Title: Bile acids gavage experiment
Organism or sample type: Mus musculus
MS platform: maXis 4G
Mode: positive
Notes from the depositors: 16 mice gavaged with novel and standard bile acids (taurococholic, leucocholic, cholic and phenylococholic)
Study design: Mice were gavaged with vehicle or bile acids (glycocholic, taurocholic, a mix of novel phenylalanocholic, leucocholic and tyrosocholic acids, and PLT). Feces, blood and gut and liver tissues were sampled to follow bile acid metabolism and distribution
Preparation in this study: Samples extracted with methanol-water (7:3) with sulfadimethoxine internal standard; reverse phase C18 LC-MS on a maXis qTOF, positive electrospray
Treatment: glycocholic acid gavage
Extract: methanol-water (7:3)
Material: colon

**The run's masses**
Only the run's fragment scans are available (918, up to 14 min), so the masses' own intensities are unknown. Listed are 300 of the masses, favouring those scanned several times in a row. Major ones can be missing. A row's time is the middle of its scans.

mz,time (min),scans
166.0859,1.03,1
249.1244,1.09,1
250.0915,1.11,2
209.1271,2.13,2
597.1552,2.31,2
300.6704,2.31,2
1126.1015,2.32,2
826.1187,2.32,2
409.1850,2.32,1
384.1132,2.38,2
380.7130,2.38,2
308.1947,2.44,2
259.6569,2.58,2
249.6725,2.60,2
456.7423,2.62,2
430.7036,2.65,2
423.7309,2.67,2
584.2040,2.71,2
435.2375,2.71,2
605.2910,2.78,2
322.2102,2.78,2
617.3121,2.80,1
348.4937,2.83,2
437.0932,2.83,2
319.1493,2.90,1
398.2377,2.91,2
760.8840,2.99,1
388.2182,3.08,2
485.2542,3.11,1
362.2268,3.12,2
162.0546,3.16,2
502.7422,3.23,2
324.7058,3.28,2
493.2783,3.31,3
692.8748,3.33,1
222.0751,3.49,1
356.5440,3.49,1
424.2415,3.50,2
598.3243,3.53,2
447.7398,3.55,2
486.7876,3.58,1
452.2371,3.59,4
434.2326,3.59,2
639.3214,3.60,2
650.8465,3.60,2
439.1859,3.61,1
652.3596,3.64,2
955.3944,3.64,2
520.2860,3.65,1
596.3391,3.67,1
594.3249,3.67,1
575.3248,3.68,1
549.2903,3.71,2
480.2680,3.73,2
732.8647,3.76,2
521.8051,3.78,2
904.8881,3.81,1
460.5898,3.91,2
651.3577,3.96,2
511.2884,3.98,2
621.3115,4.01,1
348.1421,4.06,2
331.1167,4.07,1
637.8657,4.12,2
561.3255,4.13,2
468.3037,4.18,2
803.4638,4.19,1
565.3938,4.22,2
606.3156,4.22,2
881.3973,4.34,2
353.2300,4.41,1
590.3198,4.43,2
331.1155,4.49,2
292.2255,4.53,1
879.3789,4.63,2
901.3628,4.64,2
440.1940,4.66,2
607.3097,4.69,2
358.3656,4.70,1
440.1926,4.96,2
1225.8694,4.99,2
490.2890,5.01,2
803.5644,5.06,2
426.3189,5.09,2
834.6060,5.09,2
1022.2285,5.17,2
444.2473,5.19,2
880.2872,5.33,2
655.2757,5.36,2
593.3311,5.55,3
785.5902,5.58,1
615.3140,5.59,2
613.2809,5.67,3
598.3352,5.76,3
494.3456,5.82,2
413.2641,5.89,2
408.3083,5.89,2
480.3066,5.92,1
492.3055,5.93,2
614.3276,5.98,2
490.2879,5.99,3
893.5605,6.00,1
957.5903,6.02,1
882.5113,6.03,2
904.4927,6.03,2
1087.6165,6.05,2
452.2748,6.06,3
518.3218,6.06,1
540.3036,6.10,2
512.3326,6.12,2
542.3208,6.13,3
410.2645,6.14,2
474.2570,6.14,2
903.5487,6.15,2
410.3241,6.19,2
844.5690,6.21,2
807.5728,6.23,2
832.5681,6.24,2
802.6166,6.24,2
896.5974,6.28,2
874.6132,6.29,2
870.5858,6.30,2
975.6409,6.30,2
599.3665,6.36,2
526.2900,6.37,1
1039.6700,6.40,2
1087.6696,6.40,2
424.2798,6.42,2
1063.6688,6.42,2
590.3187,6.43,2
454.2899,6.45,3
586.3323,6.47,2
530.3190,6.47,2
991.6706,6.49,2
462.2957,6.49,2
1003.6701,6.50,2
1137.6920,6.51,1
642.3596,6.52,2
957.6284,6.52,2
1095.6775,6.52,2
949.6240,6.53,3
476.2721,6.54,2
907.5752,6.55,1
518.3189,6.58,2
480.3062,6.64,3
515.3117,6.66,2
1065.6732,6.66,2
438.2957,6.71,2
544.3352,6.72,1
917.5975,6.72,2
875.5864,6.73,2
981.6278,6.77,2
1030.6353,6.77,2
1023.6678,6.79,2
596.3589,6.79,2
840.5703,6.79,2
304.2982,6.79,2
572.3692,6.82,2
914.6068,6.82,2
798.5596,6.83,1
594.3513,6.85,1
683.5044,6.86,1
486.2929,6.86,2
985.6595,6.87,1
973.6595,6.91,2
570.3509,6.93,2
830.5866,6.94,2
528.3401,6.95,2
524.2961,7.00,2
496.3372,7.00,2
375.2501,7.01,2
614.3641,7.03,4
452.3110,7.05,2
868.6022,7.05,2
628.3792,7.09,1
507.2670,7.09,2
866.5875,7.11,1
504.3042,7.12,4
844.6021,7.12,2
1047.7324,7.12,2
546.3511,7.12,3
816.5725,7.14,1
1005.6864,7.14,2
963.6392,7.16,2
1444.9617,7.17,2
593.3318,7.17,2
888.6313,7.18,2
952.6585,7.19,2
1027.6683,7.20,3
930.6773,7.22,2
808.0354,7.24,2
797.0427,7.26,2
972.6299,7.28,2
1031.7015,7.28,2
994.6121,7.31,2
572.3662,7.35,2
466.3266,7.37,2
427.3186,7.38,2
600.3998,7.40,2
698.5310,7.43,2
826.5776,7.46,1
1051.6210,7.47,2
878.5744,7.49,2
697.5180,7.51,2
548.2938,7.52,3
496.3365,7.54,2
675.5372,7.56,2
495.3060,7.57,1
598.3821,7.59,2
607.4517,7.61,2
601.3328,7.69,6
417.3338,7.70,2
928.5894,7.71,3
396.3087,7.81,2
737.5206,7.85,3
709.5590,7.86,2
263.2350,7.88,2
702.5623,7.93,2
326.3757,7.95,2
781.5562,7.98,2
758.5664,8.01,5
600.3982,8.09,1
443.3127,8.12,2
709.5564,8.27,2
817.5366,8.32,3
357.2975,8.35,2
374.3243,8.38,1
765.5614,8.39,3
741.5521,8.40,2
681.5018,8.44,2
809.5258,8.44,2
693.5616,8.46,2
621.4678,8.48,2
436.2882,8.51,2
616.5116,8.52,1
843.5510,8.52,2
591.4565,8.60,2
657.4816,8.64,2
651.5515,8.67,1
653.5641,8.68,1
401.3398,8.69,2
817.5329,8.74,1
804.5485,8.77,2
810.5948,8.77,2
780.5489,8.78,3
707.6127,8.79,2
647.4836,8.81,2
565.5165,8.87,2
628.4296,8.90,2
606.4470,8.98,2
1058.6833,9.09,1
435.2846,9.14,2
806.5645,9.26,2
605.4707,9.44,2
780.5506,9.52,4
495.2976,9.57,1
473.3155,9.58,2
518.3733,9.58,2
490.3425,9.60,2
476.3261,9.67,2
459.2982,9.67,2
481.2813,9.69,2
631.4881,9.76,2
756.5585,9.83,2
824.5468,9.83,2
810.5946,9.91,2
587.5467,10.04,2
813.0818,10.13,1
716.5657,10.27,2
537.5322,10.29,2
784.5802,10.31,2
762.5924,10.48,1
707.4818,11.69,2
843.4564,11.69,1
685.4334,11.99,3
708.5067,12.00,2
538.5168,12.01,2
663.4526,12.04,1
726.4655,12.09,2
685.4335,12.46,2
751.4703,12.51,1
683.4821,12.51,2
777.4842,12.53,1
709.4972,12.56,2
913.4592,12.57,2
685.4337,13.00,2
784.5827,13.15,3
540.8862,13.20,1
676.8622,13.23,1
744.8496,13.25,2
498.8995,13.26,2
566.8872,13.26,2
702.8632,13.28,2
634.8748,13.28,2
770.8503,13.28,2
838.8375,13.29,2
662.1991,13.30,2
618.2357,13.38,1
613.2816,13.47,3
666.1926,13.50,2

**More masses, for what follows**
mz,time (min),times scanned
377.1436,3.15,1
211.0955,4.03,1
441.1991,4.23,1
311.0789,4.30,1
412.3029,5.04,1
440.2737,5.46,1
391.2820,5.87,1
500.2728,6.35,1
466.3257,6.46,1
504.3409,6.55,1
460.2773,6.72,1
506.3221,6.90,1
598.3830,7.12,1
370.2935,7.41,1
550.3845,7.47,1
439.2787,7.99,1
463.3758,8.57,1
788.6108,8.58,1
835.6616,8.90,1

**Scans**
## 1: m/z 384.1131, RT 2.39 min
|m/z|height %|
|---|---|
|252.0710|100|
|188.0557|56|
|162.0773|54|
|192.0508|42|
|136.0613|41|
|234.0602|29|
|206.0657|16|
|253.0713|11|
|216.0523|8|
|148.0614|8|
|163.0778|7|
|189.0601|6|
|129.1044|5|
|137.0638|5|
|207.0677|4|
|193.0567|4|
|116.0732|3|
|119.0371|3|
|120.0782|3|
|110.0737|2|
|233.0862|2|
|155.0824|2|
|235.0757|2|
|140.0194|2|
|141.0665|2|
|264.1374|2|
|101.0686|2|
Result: [M+H]+, C14H17N5O8, O=C(O)CC(Nc1ncnc2c1ncn2C1OC(CO)C(O)C1O)C(=O)O, S-N6-succinyladenosine [level 2].
Peak formulas, by exact mass: 162.0773: C7H8N5+; 188.0557: C7H10NO5+ (C7H8N4O3 lost); 206.0657: C7H12NO6+ (C7H6N4O2 lost); 234.0602: C8H12NO7+ (C6H6N4O lost); 252.0710: C8H14NO8+ (C6H4N4 lost)

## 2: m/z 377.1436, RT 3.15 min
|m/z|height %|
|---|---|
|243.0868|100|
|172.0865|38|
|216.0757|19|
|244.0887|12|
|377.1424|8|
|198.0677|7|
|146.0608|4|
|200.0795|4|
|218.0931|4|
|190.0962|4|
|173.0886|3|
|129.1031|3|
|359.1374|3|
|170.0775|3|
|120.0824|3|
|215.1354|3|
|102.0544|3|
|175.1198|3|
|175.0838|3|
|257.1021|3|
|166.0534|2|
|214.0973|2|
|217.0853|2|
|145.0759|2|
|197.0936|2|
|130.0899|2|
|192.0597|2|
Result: [M+H]+ of C17H20N4O6. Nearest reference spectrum Riboflavin, Cc1cc2nc3c(=O)[nH]c(=O)nc-3n(CC(O)C(O)C(O)CO)c2cc1C; the fit is partial, so an isomer is as likely.
Peak formulas, by exact mass: 145.0759: C9H9N2+; 172.0865: C10H10N3+; 214.0973: C12H12N3O+ (C5H9NO5 lost); 216.0757: C11H10N3O2+ (C6H11NO4 lost); 218.0931: C11H12N3O2+ (C6H9NO4 lost); 377.1424: C17H21N4O6+ (precursor)

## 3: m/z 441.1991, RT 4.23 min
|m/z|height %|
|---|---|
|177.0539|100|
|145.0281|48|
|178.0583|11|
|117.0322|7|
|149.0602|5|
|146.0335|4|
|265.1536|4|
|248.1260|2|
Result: C24H28N2O6, [M+H]+: Diferuloyl putrescine or an isomer (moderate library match). COc1cc(C=CC(=O)NCCCCNC(=O)C=Cc2ccc(O)c(OC)c2)ccc1O.
Peak formulas, by exact mass: 145.0281: C9H5O2+; 149.0602: C9H9O2+; 177.0539: C10H9O3+; 265.1536: C14H21N2O3+ (C10H8O3 lost)

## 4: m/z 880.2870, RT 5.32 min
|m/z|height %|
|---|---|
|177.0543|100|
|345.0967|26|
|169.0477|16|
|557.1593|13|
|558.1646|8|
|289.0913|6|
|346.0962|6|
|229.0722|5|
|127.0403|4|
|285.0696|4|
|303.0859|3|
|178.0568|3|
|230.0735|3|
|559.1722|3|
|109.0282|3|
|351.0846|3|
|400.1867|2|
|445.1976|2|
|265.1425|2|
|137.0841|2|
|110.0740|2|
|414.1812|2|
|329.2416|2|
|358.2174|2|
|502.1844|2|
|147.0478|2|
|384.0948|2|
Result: [M+NH4]+ of C40H46O21: COc1cc(C=CC(=O)OCC2OC(COC(C)=O)(OC3OC(COC(C)=O)C(OC(C)=O)C(O)C3OC(C)=O)C(OC(=O)C=Cc3ccc(O)c(OC)c3)C2O)ccc1O, or an isomer much like it. Confidence 0.95.
Peak formulas, by exact mass: 177.0543: C10H9O3+; 289.0913: C12H17O8+; 345.0967: C18H17O7+; 557.1593: C20H31NO17+•; 558.1646: C20H32NO17+
Possible structures for C40H46O21 [M+NH4]+ (probability): COc1cc(C=CC(=O)OCC2OC(COC(C)=O)(OC3OC(COC(C)=O)C(OC(C)=O)C(O)C3OC(C)=O)C(OC(=O)C=Cc3ccc(O)c(OC)c3)C2O)ccc1O 0.40; COc1cc(C=CC(=O)OCC2OC(COC(C)=O)(OC3OC(COC(C)=O)C(O)C(OC(C)=O)C3OC(C)=O)C(OC(=O)C=Cc3ccc(O)c(OC)c3)C2O)ccc1O 0.23; COc1cc(C=CC(=O)OCC2OC(COC(C)=O)(OC3OC(COC(C)=O)C(OC(C)=O)C(OC(C)=O)C3O)C(OC(=O)C=Cc3ccc(O)c(OC)c3)C2O)ccc1O 0.17; none of these 0.20

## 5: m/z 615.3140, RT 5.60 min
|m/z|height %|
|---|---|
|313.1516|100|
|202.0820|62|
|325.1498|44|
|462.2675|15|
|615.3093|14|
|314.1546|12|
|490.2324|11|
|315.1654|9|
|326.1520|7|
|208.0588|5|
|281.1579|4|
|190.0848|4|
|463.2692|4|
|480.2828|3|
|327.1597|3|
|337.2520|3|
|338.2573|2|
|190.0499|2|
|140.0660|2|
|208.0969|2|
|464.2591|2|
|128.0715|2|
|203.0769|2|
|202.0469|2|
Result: [M+Na]+ of C33H44N4O6, probably Urobilinogen, CCC1=C(C)C(Cc2[nH]c(Cc3[nH]c(CC4NC(=O)C(C)=C4CC)c(C)c3CCC(=O)O)c(CCC(=O)O)c2C)NC1=O. Confidence 0.70.
Peak formulas, by exact mass: 202.0820: C7H12N3O4+; 208.0588: C8H11NNaO4+; 281.1579: C11H22N4NaO3+; 462.2675: C32H34N2O+•; 615.3093: C33H44N4NaO6+ (precursor)
Possible structures for C33H44N4O6 [M+Na]+ (probability): Urobilinogen, CCC1=C(C)C(Cc2[nH]c(Cc3[nH]c(CC4NC(=O)C(C)=C4CC)c(C)c3CCC(=O)O)c(CCC(=O)O)c2C)NC1=O 0.70; CCC1=C(C)C(Cc2[nH]c(Cc3[nH]c(CC4NC(=O)C(CC)=C4C)c(C)c3CCC(=O)O)c(CCC(=O)O)c2C)NC1=O 0.08; none of these 0.22

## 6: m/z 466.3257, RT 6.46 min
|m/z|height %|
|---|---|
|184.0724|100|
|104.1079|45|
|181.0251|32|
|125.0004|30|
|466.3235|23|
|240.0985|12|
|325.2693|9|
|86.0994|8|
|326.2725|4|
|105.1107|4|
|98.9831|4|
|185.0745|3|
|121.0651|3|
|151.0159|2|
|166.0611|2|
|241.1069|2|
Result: Likely the lipid LPC O-15:1 (C23H48NO6P, [M+H]+). This scan alone may not settle the call. Confidence 0.71.
Peak formulas, by exact mass: 104.1079: C5H14NO+; 125.0004: C2H6O4P+; 181.0251: C5H10O5P+; 184.0724: C5H15NO4P+; 240.0985: C8H19NO5P+

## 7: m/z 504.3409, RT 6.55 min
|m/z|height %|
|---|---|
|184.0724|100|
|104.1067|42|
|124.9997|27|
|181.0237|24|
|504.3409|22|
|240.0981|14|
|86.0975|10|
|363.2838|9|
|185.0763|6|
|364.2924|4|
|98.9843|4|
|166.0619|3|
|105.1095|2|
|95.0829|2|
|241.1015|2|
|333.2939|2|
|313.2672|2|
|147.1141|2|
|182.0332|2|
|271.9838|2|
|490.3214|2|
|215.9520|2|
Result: Tentatively the lipid LPC O-18:3 (C26H50NO6P, [M+H]+). Confidence 0.53.
Peak formulas, by exact mass: 104.1067: C5H14NO+; 124.9997: C2H6O4P+; 184.0724: C5H15NO4P+; 504.3409: C26H51NO6P+ (precursor)

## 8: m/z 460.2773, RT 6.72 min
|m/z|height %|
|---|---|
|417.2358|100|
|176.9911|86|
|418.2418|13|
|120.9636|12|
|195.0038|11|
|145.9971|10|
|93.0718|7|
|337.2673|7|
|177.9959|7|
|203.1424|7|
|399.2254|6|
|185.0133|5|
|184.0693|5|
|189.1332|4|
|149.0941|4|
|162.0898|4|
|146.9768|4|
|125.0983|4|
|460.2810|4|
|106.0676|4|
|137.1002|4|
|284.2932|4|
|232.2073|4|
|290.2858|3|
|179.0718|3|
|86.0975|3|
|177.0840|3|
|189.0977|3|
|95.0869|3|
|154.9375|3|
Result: Likely the lipid LPE O-16:1 (C21H44NO6P, [M+Na]+). This scan alone may not settle the call. Confidence 0.71.
Peak formulas, by exact mass: 145.9971: C2H6NNaO3P+; 149.0941: C8H14NaO+; 195.0038: C3H9NaO6P+; 203.1424: C14H19O+; 399.2254: C19H37NaO5P+ (C2H7NO lost); 417.2358: C19H39NaO6P+ (C2H5N lost); 460.2810: C21H44NNaO6P+ (precursor)

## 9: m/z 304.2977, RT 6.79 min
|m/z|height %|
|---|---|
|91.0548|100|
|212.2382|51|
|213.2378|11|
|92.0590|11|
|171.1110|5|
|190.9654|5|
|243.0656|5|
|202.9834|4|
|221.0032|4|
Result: [M]+ of C21H38N: Benzododecinium, CCCCCCCCCCCC[N+](C)(C)Cc1ccccc1, or an isomer much like it. Confidence 0.93.
Peak formulas, by exact mass: 91.0548: C7H7+; 212.2382: C14H30N+ (C7H8 lost)

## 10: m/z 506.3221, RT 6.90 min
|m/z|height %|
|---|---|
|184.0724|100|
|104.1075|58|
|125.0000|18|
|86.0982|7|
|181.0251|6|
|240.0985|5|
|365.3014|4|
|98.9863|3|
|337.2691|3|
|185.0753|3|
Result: Fragments are those of a lysophosphatidylcholine. Mass fits LPC 17:2, C25H48NO7P, as [M+H]+. Double-bond position and branching are not determined.
Peak formulas, by exact mass: 104.1075: C5H14NO+; 125.0000: C2H6O4P+; 184.0724: C5H15NO4P+; 240.0985: C8H19NO5P+

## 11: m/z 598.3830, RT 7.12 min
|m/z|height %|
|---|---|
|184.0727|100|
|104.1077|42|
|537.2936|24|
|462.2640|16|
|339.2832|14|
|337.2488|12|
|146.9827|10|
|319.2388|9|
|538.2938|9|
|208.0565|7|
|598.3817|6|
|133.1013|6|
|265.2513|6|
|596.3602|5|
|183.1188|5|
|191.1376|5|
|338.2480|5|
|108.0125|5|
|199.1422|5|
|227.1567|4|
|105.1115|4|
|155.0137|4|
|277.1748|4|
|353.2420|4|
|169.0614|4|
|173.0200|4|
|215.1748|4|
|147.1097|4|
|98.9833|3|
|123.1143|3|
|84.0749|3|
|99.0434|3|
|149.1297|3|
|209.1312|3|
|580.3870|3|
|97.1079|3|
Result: Likely the lipid LPC 24:5 (C32H56NO7P, [M+H]+). Confidence 0.83.
Peak formulas, by exact mass: 104.1077: C5H14NO+; 133.1013: C10H13+; 184.0727: C5H15NO4P+; 265.2513: C18H33O+; 319.2388: C17H36O3P+; 337.2488: C17H38O4P+; 598.3817: C32H57NO7P+ (precursor)

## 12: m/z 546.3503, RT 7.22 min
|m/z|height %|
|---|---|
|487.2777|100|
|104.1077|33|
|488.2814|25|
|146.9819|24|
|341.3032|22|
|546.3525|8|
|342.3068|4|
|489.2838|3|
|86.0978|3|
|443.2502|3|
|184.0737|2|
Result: [M+Na]+ of LPC 18:0, C26H54NO7P; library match, given at the level the spectrum supports. The spectrum gives chain length, not branching or attachment site.
Peak formulas, by exact mass: 104.1077: C5H14NO+; 146.9819: C2H5NaO4P+; 487.2777: C23H45NaO7P+ (C3H9N lost); 546.3525: C26H54NNaO7P+ (precursor)

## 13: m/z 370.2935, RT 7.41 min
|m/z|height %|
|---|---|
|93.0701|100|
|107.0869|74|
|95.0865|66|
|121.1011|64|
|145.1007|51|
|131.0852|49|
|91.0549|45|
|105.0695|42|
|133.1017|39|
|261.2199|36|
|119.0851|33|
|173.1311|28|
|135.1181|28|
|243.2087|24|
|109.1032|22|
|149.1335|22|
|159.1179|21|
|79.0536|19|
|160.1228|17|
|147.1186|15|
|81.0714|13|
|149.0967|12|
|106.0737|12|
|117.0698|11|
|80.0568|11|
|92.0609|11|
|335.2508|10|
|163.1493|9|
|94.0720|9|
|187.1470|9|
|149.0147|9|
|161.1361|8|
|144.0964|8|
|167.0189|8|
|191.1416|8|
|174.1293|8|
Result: Likely the lipid MG 18:3 (C21H36O4, [M+NH4]+). Confidence 0.85.
Peak formulas, by exact mass: 79.0536: C6H7+; 91.0549: C7H7+; 93.0701: C7H9+; 95.0865: C7H11+; 105.0695: C8H9+; 117.0698: C9H9+; 119.0851: C9H11+; 121.1011: C9H13+; 131.0852: C10H11+; 133.1017: C10H13+; 145.1007: C11H13+; 149.0967: C10H13O+

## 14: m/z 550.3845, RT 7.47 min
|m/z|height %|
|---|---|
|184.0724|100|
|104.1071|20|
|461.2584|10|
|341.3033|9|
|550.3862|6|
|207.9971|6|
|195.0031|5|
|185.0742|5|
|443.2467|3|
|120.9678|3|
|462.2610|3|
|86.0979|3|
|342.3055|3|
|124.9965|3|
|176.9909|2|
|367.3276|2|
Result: LPC 20:1, C28H56NO7P, [M+H]+; lysophosphatidylcholine by its class-specific fragments.
Peak formulas, by exact mass: 104.1071: C5H14NO+; 184.0724: C5H15NO4P+; 550.3862: C28H57NO7P+ (precursor)

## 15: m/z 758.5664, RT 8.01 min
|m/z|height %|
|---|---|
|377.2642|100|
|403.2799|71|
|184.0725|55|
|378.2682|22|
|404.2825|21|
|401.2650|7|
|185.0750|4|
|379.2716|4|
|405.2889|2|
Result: Level 3: PC 34:2 | C42H80NO8P | [M+H]+. Sum composition; the individual chains are not resolved.
Peak formulas, by exact mass: 184.0725: C5H15NO4P+; 401.2650: C18H42O7P+

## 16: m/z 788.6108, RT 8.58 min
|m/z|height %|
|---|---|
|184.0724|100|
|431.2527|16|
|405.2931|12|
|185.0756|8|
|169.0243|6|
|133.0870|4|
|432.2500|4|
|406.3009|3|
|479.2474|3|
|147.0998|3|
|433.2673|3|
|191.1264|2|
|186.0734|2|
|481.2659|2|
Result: Fragments are those of a phosphatidylcholine. Mass fits PC 36:1, C44H86NO8P, as [M+H]+.
Peak formulas, by exact mass: 184.0724: C5H15NO4P+

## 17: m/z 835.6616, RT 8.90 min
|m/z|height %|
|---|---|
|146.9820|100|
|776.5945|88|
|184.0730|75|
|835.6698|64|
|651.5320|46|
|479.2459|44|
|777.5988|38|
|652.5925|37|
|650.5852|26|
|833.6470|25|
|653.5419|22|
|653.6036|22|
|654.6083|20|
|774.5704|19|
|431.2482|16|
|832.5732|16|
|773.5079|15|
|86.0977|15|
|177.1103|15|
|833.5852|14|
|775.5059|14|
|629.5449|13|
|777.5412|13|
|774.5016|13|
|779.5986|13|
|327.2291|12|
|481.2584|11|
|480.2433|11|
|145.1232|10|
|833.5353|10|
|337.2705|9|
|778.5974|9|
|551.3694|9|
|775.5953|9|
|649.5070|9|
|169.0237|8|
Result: Likely the lipid SM 42:2;O2 (C47H93N2O6P, [M+Na]+). Confidence 0.76.
Peak formulas, by exact mass: 145.1232: C8H17O2+; 146.9820: C2H5NaO4P+; 649.5070: C36H71N2NaO4P+ (C11H22O2 lost); 775.5953: C45H85NaO6P+ (C2H8N2 lost); 776.5945: C44H84NNaO6P+ (C3H9N lost); 835.6698: C47H93N2NaO6P+ (precursor)

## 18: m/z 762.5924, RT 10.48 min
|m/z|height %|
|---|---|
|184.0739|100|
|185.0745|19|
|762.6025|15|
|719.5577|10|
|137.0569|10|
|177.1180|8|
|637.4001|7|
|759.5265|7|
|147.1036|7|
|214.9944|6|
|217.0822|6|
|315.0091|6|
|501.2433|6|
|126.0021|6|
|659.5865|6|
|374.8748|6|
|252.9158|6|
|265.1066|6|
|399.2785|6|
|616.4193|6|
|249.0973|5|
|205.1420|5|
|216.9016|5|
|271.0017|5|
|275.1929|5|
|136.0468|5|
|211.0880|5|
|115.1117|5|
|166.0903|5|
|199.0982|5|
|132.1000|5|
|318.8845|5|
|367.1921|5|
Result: Level 3: PC 34:0 | C42H84NO8P | [M+H]+.
Peak formulas, by exact mass: 115.1117: C7H15O+; 184.0739: C5H15NO4P+; 214.9944: C4H8O8P+; 265.1066: C14H17O5+; 719.5577: C40H80O8P+ (C2H5N lost); 762.6025: C42H85NO8P+ (precursor)

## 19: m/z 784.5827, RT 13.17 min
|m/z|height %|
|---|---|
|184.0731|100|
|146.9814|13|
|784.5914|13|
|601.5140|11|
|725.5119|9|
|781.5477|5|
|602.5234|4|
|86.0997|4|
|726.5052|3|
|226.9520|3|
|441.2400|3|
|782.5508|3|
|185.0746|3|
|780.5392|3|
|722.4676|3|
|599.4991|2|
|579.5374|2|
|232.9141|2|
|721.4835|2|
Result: [M+H]+ of PC 36:3, C44H82NO8P. Confidence 0.93.
Peak formulas, by exact mass: 184.0731: C5H15NO4P+; 725.5119: C41H74O8P+ (C3H9N lost); 784.5914: C44H83NO8P+ (precursor)

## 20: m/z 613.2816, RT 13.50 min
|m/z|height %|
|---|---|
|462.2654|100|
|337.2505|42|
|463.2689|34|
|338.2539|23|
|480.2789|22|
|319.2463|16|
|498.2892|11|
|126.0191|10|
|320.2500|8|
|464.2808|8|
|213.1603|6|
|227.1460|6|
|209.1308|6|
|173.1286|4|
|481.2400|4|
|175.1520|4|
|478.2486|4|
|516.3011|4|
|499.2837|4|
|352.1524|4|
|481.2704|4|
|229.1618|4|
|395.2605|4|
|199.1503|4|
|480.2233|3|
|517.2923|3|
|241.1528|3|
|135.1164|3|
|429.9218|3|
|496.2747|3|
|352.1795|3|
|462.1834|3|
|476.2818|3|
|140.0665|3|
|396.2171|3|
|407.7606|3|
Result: [M+NH4]+ of C26H45NO10S2; a weak lead is 3-Sulfocholyltaurine, CC(CCC(=O)NCCS(=O)(=O)O)C1CCC2C3C(O)CC4CC(OS(=O)(=O)O)CCC4(C)C3CC(O)C12C or something close to it. Confidence 0.52. Likely class: Steroids and steroid derivatives.
Peak formulas, by exact mass: 126.0191: C5H4NO3+; 173.1286: C8H17N2O2+; 175.1520: C10H23S+; 213.1603: C11H21N2O2+; 227.1460: C13H23OS+; 319.2463: C21H35S+; 337.2505: C16H37N2O3S+; 338.2539: C16H36NO6+; 478.2486: C22H40NO8S+ (C4H9NO2S lost); 481.2400: C21H41N2O6S2+ (C5H8O4 lost); 499.2837: C25H43N2O6S+; 516.3011: C26H46NO7S+ (H3NO3S lost)
Possible structures for C26H45NO10S2 [M+NH4]+ (probability): 3-Sulfocholyltaurine, CC(CCC(=O)NCCS(=O)(=O)O)C1CCC2C3C(O)CC4CC(OS(=O)(=O)O)CCC4(C)C3CC(O)C12C 0.14; CC(CCC(=O)NCCS(=O)(=O)O)C1CCC2C3C(OS(=O)(=O)O)CC4CC(O)CCC4(C)C3CC(O)C12C 0.14; CC(CCC(=O)NCCS(=O)(=O)O)C1CCC2C3C(O)CC4CC(O)CCC4(C)C3CC(OS(=O)(=O)O)C12C (in silico) 0.03; none of these 0.69

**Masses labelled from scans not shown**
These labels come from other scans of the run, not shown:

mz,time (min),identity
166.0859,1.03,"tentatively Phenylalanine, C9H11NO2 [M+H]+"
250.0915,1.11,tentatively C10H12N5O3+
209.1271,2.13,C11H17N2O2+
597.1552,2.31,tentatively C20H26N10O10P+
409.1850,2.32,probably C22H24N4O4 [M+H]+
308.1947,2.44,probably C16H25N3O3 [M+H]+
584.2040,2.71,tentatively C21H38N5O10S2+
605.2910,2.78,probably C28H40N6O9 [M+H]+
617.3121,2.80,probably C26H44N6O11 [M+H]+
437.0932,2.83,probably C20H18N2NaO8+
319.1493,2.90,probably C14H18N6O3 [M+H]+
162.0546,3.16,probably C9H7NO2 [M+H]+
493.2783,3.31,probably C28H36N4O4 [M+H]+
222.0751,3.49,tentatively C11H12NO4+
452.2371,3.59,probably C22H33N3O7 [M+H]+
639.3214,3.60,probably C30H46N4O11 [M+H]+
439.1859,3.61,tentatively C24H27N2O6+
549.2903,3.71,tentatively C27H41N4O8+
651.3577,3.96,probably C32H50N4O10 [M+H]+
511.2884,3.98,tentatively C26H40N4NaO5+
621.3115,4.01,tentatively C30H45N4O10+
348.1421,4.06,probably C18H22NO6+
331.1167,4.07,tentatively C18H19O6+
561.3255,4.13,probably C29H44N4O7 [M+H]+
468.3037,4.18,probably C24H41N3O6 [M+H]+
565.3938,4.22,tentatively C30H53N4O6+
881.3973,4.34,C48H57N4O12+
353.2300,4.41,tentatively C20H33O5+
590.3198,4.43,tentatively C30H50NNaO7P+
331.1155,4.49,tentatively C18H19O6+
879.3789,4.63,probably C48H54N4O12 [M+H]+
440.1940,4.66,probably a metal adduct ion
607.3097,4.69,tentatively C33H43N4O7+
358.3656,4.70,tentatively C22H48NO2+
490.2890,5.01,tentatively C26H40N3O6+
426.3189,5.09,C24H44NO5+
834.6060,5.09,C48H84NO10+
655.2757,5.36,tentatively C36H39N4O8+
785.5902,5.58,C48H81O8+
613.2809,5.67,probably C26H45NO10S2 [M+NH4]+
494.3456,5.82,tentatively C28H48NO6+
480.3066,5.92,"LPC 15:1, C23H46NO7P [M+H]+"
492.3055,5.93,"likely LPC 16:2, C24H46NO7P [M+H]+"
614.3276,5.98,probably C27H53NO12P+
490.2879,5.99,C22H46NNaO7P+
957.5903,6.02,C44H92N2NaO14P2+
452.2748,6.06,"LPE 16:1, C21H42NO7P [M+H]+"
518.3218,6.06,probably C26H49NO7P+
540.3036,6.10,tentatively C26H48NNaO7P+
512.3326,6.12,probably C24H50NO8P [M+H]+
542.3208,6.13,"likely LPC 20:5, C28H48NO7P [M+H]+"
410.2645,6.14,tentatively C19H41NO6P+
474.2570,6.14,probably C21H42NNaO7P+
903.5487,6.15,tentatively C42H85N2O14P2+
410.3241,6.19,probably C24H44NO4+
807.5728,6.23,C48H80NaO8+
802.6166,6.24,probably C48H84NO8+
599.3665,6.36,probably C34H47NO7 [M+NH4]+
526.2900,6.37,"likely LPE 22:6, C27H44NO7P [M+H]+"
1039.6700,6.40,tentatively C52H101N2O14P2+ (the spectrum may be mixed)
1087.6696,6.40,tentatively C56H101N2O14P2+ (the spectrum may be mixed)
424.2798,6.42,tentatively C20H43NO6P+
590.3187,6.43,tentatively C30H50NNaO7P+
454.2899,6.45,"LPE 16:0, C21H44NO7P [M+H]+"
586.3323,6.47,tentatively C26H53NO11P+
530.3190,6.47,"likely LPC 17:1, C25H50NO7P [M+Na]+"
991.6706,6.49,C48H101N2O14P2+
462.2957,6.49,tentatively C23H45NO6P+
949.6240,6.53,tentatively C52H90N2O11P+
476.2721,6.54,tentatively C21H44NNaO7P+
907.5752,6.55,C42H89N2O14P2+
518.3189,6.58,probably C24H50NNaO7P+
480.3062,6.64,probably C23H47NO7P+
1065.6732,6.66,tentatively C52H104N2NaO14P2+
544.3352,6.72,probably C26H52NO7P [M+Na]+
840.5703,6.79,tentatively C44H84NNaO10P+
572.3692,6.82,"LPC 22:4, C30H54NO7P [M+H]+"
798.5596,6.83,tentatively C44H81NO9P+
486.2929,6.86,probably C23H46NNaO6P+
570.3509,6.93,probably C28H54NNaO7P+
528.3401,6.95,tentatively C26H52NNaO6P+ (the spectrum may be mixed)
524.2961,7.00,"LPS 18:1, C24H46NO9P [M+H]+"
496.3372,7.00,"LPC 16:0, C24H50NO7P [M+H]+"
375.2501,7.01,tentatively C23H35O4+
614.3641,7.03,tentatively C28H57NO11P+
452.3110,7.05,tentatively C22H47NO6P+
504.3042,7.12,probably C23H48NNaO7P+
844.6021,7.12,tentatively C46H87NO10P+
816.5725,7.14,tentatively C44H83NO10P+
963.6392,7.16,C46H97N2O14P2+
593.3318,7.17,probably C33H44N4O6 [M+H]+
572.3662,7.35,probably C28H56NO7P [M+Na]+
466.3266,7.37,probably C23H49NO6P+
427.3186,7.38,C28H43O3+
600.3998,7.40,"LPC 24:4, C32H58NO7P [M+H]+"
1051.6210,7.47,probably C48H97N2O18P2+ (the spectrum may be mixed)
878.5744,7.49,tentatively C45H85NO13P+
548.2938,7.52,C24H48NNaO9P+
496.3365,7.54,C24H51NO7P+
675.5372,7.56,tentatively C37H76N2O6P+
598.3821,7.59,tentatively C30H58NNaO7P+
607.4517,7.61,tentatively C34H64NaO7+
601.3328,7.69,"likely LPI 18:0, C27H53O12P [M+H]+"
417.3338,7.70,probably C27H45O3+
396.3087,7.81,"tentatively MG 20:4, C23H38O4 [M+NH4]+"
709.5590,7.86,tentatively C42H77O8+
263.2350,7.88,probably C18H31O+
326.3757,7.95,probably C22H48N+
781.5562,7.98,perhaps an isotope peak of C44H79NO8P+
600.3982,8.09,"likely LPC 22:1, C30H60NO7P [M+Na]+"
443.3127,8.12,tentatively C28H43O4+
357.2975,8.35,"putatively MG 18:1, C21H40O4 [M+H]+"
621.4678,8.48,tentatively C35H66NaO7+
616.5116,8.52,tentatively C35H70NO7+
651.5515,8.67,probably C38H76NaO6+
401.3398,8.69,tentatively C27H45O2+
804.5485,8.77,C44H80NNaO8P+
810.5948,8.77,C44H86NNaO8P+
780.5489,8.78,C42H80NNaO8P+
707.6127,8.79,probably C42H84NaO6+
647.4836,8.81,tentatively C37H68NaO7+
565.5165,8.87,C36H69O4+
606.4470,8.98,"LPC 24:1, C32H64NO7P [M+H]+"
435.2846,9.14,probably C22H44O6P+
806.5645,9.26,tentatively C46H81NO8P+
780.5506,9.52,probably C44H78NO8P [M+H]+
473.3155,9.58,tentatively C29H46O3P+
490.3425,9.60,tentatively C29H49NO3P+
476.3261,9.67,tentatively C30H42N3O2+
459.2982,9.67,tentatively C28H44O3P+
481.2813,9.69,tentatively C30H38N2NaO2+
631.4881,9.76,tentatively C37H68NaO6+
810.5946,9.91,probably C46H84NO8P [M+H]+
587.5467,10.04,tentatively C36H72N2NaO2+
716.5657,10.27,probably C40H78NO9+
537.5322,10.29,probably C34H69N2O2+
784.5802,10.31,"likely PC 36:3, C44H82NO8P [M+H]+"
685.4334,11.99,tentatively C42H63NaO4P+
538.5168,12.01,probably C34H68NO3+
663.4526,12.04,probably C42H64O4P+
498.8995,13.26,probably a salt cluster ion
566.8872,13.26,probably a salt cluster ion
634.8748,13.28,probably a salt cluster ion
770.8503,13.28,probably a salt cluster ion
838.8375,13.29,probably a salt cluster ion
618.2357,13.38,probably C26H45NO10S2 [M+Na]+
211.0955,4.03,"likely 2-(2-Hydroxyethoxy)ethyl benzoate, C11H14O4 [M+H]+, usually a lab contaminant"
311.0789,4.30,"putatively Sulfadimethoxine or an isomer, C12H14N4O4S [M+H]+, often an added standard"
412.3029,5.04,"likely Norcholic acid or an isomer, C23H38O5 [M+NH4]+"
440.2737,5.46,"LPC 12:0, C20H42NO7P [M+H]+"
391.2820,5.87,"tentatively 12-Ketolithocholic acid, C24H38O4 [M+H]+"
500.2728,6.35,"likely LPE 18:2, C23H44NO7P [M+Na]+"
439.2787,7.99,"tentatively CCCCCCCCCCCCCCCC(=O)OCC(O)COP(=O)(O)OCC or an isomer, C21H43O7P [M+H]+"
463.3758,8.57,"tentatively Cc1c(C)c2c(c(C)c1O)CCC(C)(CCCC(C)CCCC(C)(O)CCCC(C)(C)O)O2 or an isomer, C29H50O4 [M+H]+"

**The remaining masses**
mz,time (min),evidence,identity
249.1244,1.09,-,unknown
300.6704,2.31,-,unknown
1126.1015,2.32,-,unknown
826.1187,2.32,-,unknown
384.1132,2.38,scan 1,"putatively S-N6-succinyladenosine, C14H17N5O8 [M+H]+"
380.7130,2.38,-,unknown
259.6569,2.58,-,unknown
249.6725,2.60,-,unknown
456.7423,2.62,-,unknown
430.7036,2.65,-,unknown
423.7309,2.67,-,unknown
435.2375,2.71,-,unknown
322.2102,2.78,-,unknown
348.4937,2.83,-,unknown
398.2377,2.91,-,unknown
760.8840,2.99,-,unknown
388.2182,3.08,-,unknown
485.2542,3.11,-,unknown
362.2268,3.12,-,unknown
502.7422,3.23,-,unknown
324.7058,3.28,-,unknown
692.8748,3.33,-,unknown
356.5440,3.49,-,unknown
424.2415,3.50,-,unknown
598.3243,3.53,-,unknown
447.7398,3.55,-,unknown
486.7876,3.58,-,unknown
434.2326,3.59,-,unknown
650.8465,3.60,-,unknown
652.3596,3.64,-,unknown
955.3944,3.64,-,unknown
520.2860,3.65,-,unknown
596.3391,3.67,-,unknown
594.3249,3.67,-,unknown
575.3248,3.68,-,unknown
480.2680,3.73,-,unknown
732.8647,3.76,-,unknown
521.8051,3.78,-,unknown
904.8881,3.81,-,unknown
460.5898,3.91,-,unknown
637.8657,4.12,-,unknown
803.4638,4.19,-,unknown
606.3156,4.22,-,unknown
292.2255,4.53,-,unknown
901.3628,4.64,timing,probably [M+Na]+ of the molecule that gives 879.3789 (C48H54N4O12)
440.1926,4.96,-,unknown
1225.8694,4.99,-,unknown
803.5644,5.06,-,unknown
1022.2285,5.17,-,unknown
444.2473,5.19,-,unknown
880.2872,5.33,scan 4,"COc1cc(C=CC(=O)OCC2OC(COC(C)=O)(OC3OC(COC(C)=O)C(OC(C)=O)C(O)C3OC(C)=O)C(OC(=O)C=Cc3ccc(O)c(OC)c3)C2O)ccc1O or an isomer, C40H46O21 [M+NH4]+"
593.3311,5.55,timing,probably [M+H]+ of the molecule that gives 615.3140 (likely Urobilinogen)
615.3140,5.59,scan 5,"likely Urobilinogen, C33H44N4O6 [M+Na]+"
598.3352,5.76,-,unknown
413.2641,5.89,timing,probably [M+Na]+ of the molecule that gives 391.2820 (tentatively 12-Ketolithocholic acid)
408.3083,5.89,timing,probably [M+NH4]+ of the molecule that gives 391.2820 (tentatively 12-Ketolithocholic acid)
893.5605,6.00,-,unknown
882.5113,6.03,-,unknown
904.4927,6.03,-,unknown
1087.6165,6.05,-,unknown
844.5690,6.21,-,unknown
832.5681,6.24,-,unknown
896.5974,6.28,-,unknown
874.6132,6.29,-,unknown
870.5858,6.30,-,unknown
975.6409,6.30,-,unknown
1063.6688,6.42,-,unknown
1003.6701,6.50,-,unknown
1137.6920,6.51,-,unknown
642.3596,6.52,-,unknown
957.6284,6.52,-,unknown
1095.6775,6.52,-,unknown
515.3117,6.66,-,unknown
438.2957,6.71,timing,probably [M+H]+ of the molecule that gives 460.2773 (likely LPE O-16:1)
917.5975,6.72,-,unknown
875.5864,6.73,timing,probably [2M+H]+ of the molecule that gives 460.2773 (likely LPE O-16:1)
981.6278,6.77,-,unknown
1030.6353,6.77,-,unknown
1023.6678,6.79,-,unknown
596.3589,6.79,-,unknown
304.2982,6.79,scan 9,"Benzododecinium or an isomer, C21H38N [M]+, usually a lab contaminant"
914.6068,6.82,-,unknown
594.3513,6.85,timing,probably [M+Na]+ of the molecule that gives 572.3692 (LPC 22:4)
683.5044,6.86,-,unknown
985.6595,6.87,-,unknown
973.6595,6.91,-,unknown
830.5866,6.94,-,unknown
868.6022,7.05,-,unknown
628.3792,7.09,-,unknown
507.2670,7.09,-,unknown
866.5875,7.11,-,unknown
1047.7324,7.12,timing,probably [2M+H]+ of the molecule that gives 546.3511 (putatively LPC 18:0)
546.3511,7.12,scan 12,"putatively LPC 18:0, C26H54NO7P [M+Na]+"
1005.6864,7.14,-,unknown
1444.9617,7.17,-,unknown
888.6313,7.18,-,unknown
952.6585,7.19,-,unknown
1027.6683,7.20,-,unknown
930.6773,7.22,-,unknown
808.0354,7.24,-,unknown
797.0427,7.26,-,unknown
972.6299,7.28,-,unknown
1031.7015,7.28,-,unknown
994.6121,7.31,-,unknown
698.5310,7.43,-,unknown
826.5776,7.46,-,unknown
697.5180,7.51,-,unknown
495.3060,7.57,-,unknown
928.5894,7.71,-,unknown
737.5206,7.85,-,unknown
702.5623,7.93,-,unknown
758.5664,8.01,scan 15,"PC 34:2, C42H80NO8P [M+H]+"
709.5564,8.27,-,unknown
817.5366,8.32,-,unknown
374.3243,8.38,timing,probably [M+NH4]+ of the molecule that gives 357.2975 (putatively MG 18:1)
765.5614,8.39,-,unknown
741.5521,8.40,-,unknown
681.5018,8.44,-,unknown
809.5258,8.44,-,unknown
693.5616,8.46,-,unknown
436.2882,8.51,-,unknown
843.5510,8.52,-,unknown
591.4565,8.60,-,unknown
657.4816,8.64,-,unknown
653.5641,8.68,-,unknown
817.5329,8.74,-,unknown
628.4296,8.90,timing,probably [M+Na]+ of the molecule that gives 606.4470 (LPC 24:1)
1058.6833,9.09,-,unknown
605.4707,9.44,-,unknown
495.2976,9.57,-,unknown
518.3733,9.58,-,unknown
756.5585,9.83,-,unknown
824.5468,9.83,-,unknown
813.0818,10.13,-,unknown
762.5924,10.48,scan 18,"PC 34:0, C42H84NO8P [M+H]+"
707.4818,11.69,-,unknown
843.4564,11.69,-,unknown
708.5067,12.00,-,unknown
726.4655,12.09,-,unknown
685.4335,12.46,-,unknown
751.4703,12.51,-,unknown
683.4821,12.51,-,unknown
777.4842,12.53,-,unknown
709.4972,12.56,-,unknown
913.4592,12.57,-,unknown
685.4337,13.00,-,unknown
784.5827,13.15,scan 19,"PC 36:3, C44H82NO8P [M+H]+"
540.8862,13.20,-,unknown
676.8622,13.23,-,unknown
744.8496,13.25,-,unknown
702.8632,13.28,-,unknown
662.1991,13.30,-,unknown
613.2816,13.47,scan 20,"tentatively 3-Sulfocholyltaurine or an isomer, C26H45NO10S2 [M+NH4]+"
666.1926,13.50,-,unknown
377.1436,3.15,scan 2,"tentatively Riboflavin or an isomer, C17H20N4O6 [M+H]+"
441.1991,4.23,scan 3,"tentatively Diferuloyl putrescine or an isomer, C24H28N2O6 [M+H]+"
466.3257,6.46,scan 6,"likely LPC O-15:1, C23H48NO6P [M+H]+"
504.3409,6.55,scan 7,"tentatively LPC O-18:3, C26H50NO6P [M+H]+"
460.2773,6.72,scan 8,"likely LPE O-16:1, C21H44NO6P [M+Na]+"
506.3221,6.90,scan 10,"LPC 17:2, C25H48NO7P [M+H]+"
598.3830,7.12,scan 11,"likely LPC 24:5, C32H56NO7P [M+H]+"
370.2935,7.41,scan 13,"likely MG 18:3, C21H36O4 [M+NH4]+"
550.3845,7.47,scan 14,"LPC 20:1, C28H56NO7P [M+H]+"
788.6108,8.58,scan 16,"PC 36:1, C44H86NO8P [M+H]+"
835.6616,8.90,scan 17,"likely SM 42:2;O2, C47H93N2O6P [M+Na]+"

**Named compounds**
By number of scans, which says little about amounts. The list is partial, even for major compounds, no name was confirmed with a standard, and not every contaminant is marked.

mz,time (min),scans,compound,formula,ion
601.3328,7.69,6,likely LPI 18:0,C27H53O12P,[M+H]+
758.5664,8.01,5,PC 34:2,C42H80NO8P,[M+H]+
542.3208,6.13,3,likely LPC 20:5,C28H48NO7P,[M+H]+
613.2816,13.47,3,tentatively 3-Sulfocholyltaurine or an isomer,C26H45NO10S2,[M+NH4]+
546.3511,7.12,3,putatively LPC 18:0,C26H54NO7P,[M+Na]+
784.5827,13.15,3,PC 36:3,C44H82NO8P,[M+H]+
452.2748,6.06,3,LPE 16:1,C21H42NO7P,[M+H]+
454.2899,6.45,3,LPE 16:0,C21H44NO7P,[M+H]+
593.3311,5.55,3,likely Urobilinogen,C33H44N4O6,probably [M+H]+
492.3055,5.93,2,likely LPC 16:2,C24H46NO7P,[M+H]+
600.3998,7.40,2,LPC 24:4,C32H58NO7P,[M+H]+
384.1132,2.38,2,putatively S-N6-succinyladenosine,C14H17N5O8,[M+H]+
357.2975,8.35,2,putatively MG 18:1,C21H40O4,[M+H]+
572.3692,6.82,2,LPC 22:4,C30H54NO7P,[M+H]+
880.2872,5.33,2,COc1cc(C=CC(=O)OCC2OC(COC(C)=O)(OC3OC(COC(C)=O)C(OC(C)=O)C(O)C3OC(C)=O)C(OC(=O)C=Cc3ccc(O)c(OC)c3)C2O)ccc1O or an isomer,C40H46O21,[M+NH4]+
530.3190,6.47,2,likely LPC 17:1,C25H50NO7P,[M+Na]+
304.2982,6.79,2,"Benzododecinium or an isomer, usually a lab contaminant",C21H38N,[M]+
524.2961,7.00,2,LPS 18:1,C24H46NO9P,[M+H]+
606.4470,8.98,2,LPC 24:1,C32H64NO7P,[M+H]+
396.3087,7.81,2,tentatively MG 20:4,C23H38O4,[M+NH4]+
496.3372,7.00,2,LPC 16:0,C24H50NO7P,[M+H]+
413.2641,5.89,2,tentatively 12-Ketolithocholic acid,C24H38O4,probably [M+Na]+
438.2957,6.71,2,likely LPE O-16:1,C21H44NO6P,probably [M+H]+
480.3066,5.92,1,LPC 15:1,C23H46NO7P,[M+H]+
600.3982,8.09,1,likely LPC 22:1,C30H60NO7P,[M+Na]+
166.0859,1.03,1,tentatively Phenylalanine,C9H11NO2,[M+H]+
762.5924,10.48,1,PC 34:0,C42H84NO8P,[M+H]+
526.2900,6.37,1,likely LPE 22:6,C27H44NO7P,[M+H]+
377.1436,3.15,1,tentatively Riboflavin or an isomer,C17H20N4O6,[M+H]+
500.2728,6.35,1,likely LPE 18:2,C23H44NO7P,[M+Na]+
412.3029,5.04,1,likely Norcholic acid or an isomer,C23H38O5,[M+NH4]+
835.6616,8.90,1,likely SM 42:2;O2,C47H93N2O6P,[M+Na]+
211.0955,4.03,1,"likely 2-(2-Hydroxyethoxy)ethyl benzoate, usually a lab contaminant",C11H14O4,[M+H]+
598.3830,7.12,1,likely LPC 24:5,C32H56NO7P,[M+H]+
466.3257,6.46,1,likely LPC O-15:1,C23H48NO6P,[M+H]+
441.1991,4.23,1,tentatively Diferuloyl putrescine or an isomer,C24H28N2O6,[M+H]+
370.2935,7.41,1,likely MG 18:3,C21H36O4,[M+NH4]+
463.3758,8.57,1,tentatively Cc1c(C)c2c(c(C)c1O)CCC(C)(CCCC(C)CCCC(C)(O)CCCC(C)(C)O)O2 or an isomer,C29H50O4,[M+H]+
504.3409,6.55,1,tentatively LPC O-18:3,C26H50NO6P,[M+H]+
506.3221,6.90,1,LPC 17:2,C25H48NO7P,[M+H]+
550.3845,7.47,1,LPC 20:1,C28H56NO7P,[M+H]+
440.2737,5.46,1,LPC 12:0,C20H42NO7P,[M+H]+
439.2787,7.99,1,tentatively CCCCCCCCCCCCCCCC(=O)OCC(O)COP(=O)(O)OCC or an isomer,C21H43O7P,[M+H]+
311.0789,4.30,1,"putatively Sulfadimethoxine or an isomer, often an added standard",C12H14N4O4S,[M+H]+
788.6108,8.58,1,PC 36:1,C44H86NO8P,[M+H]+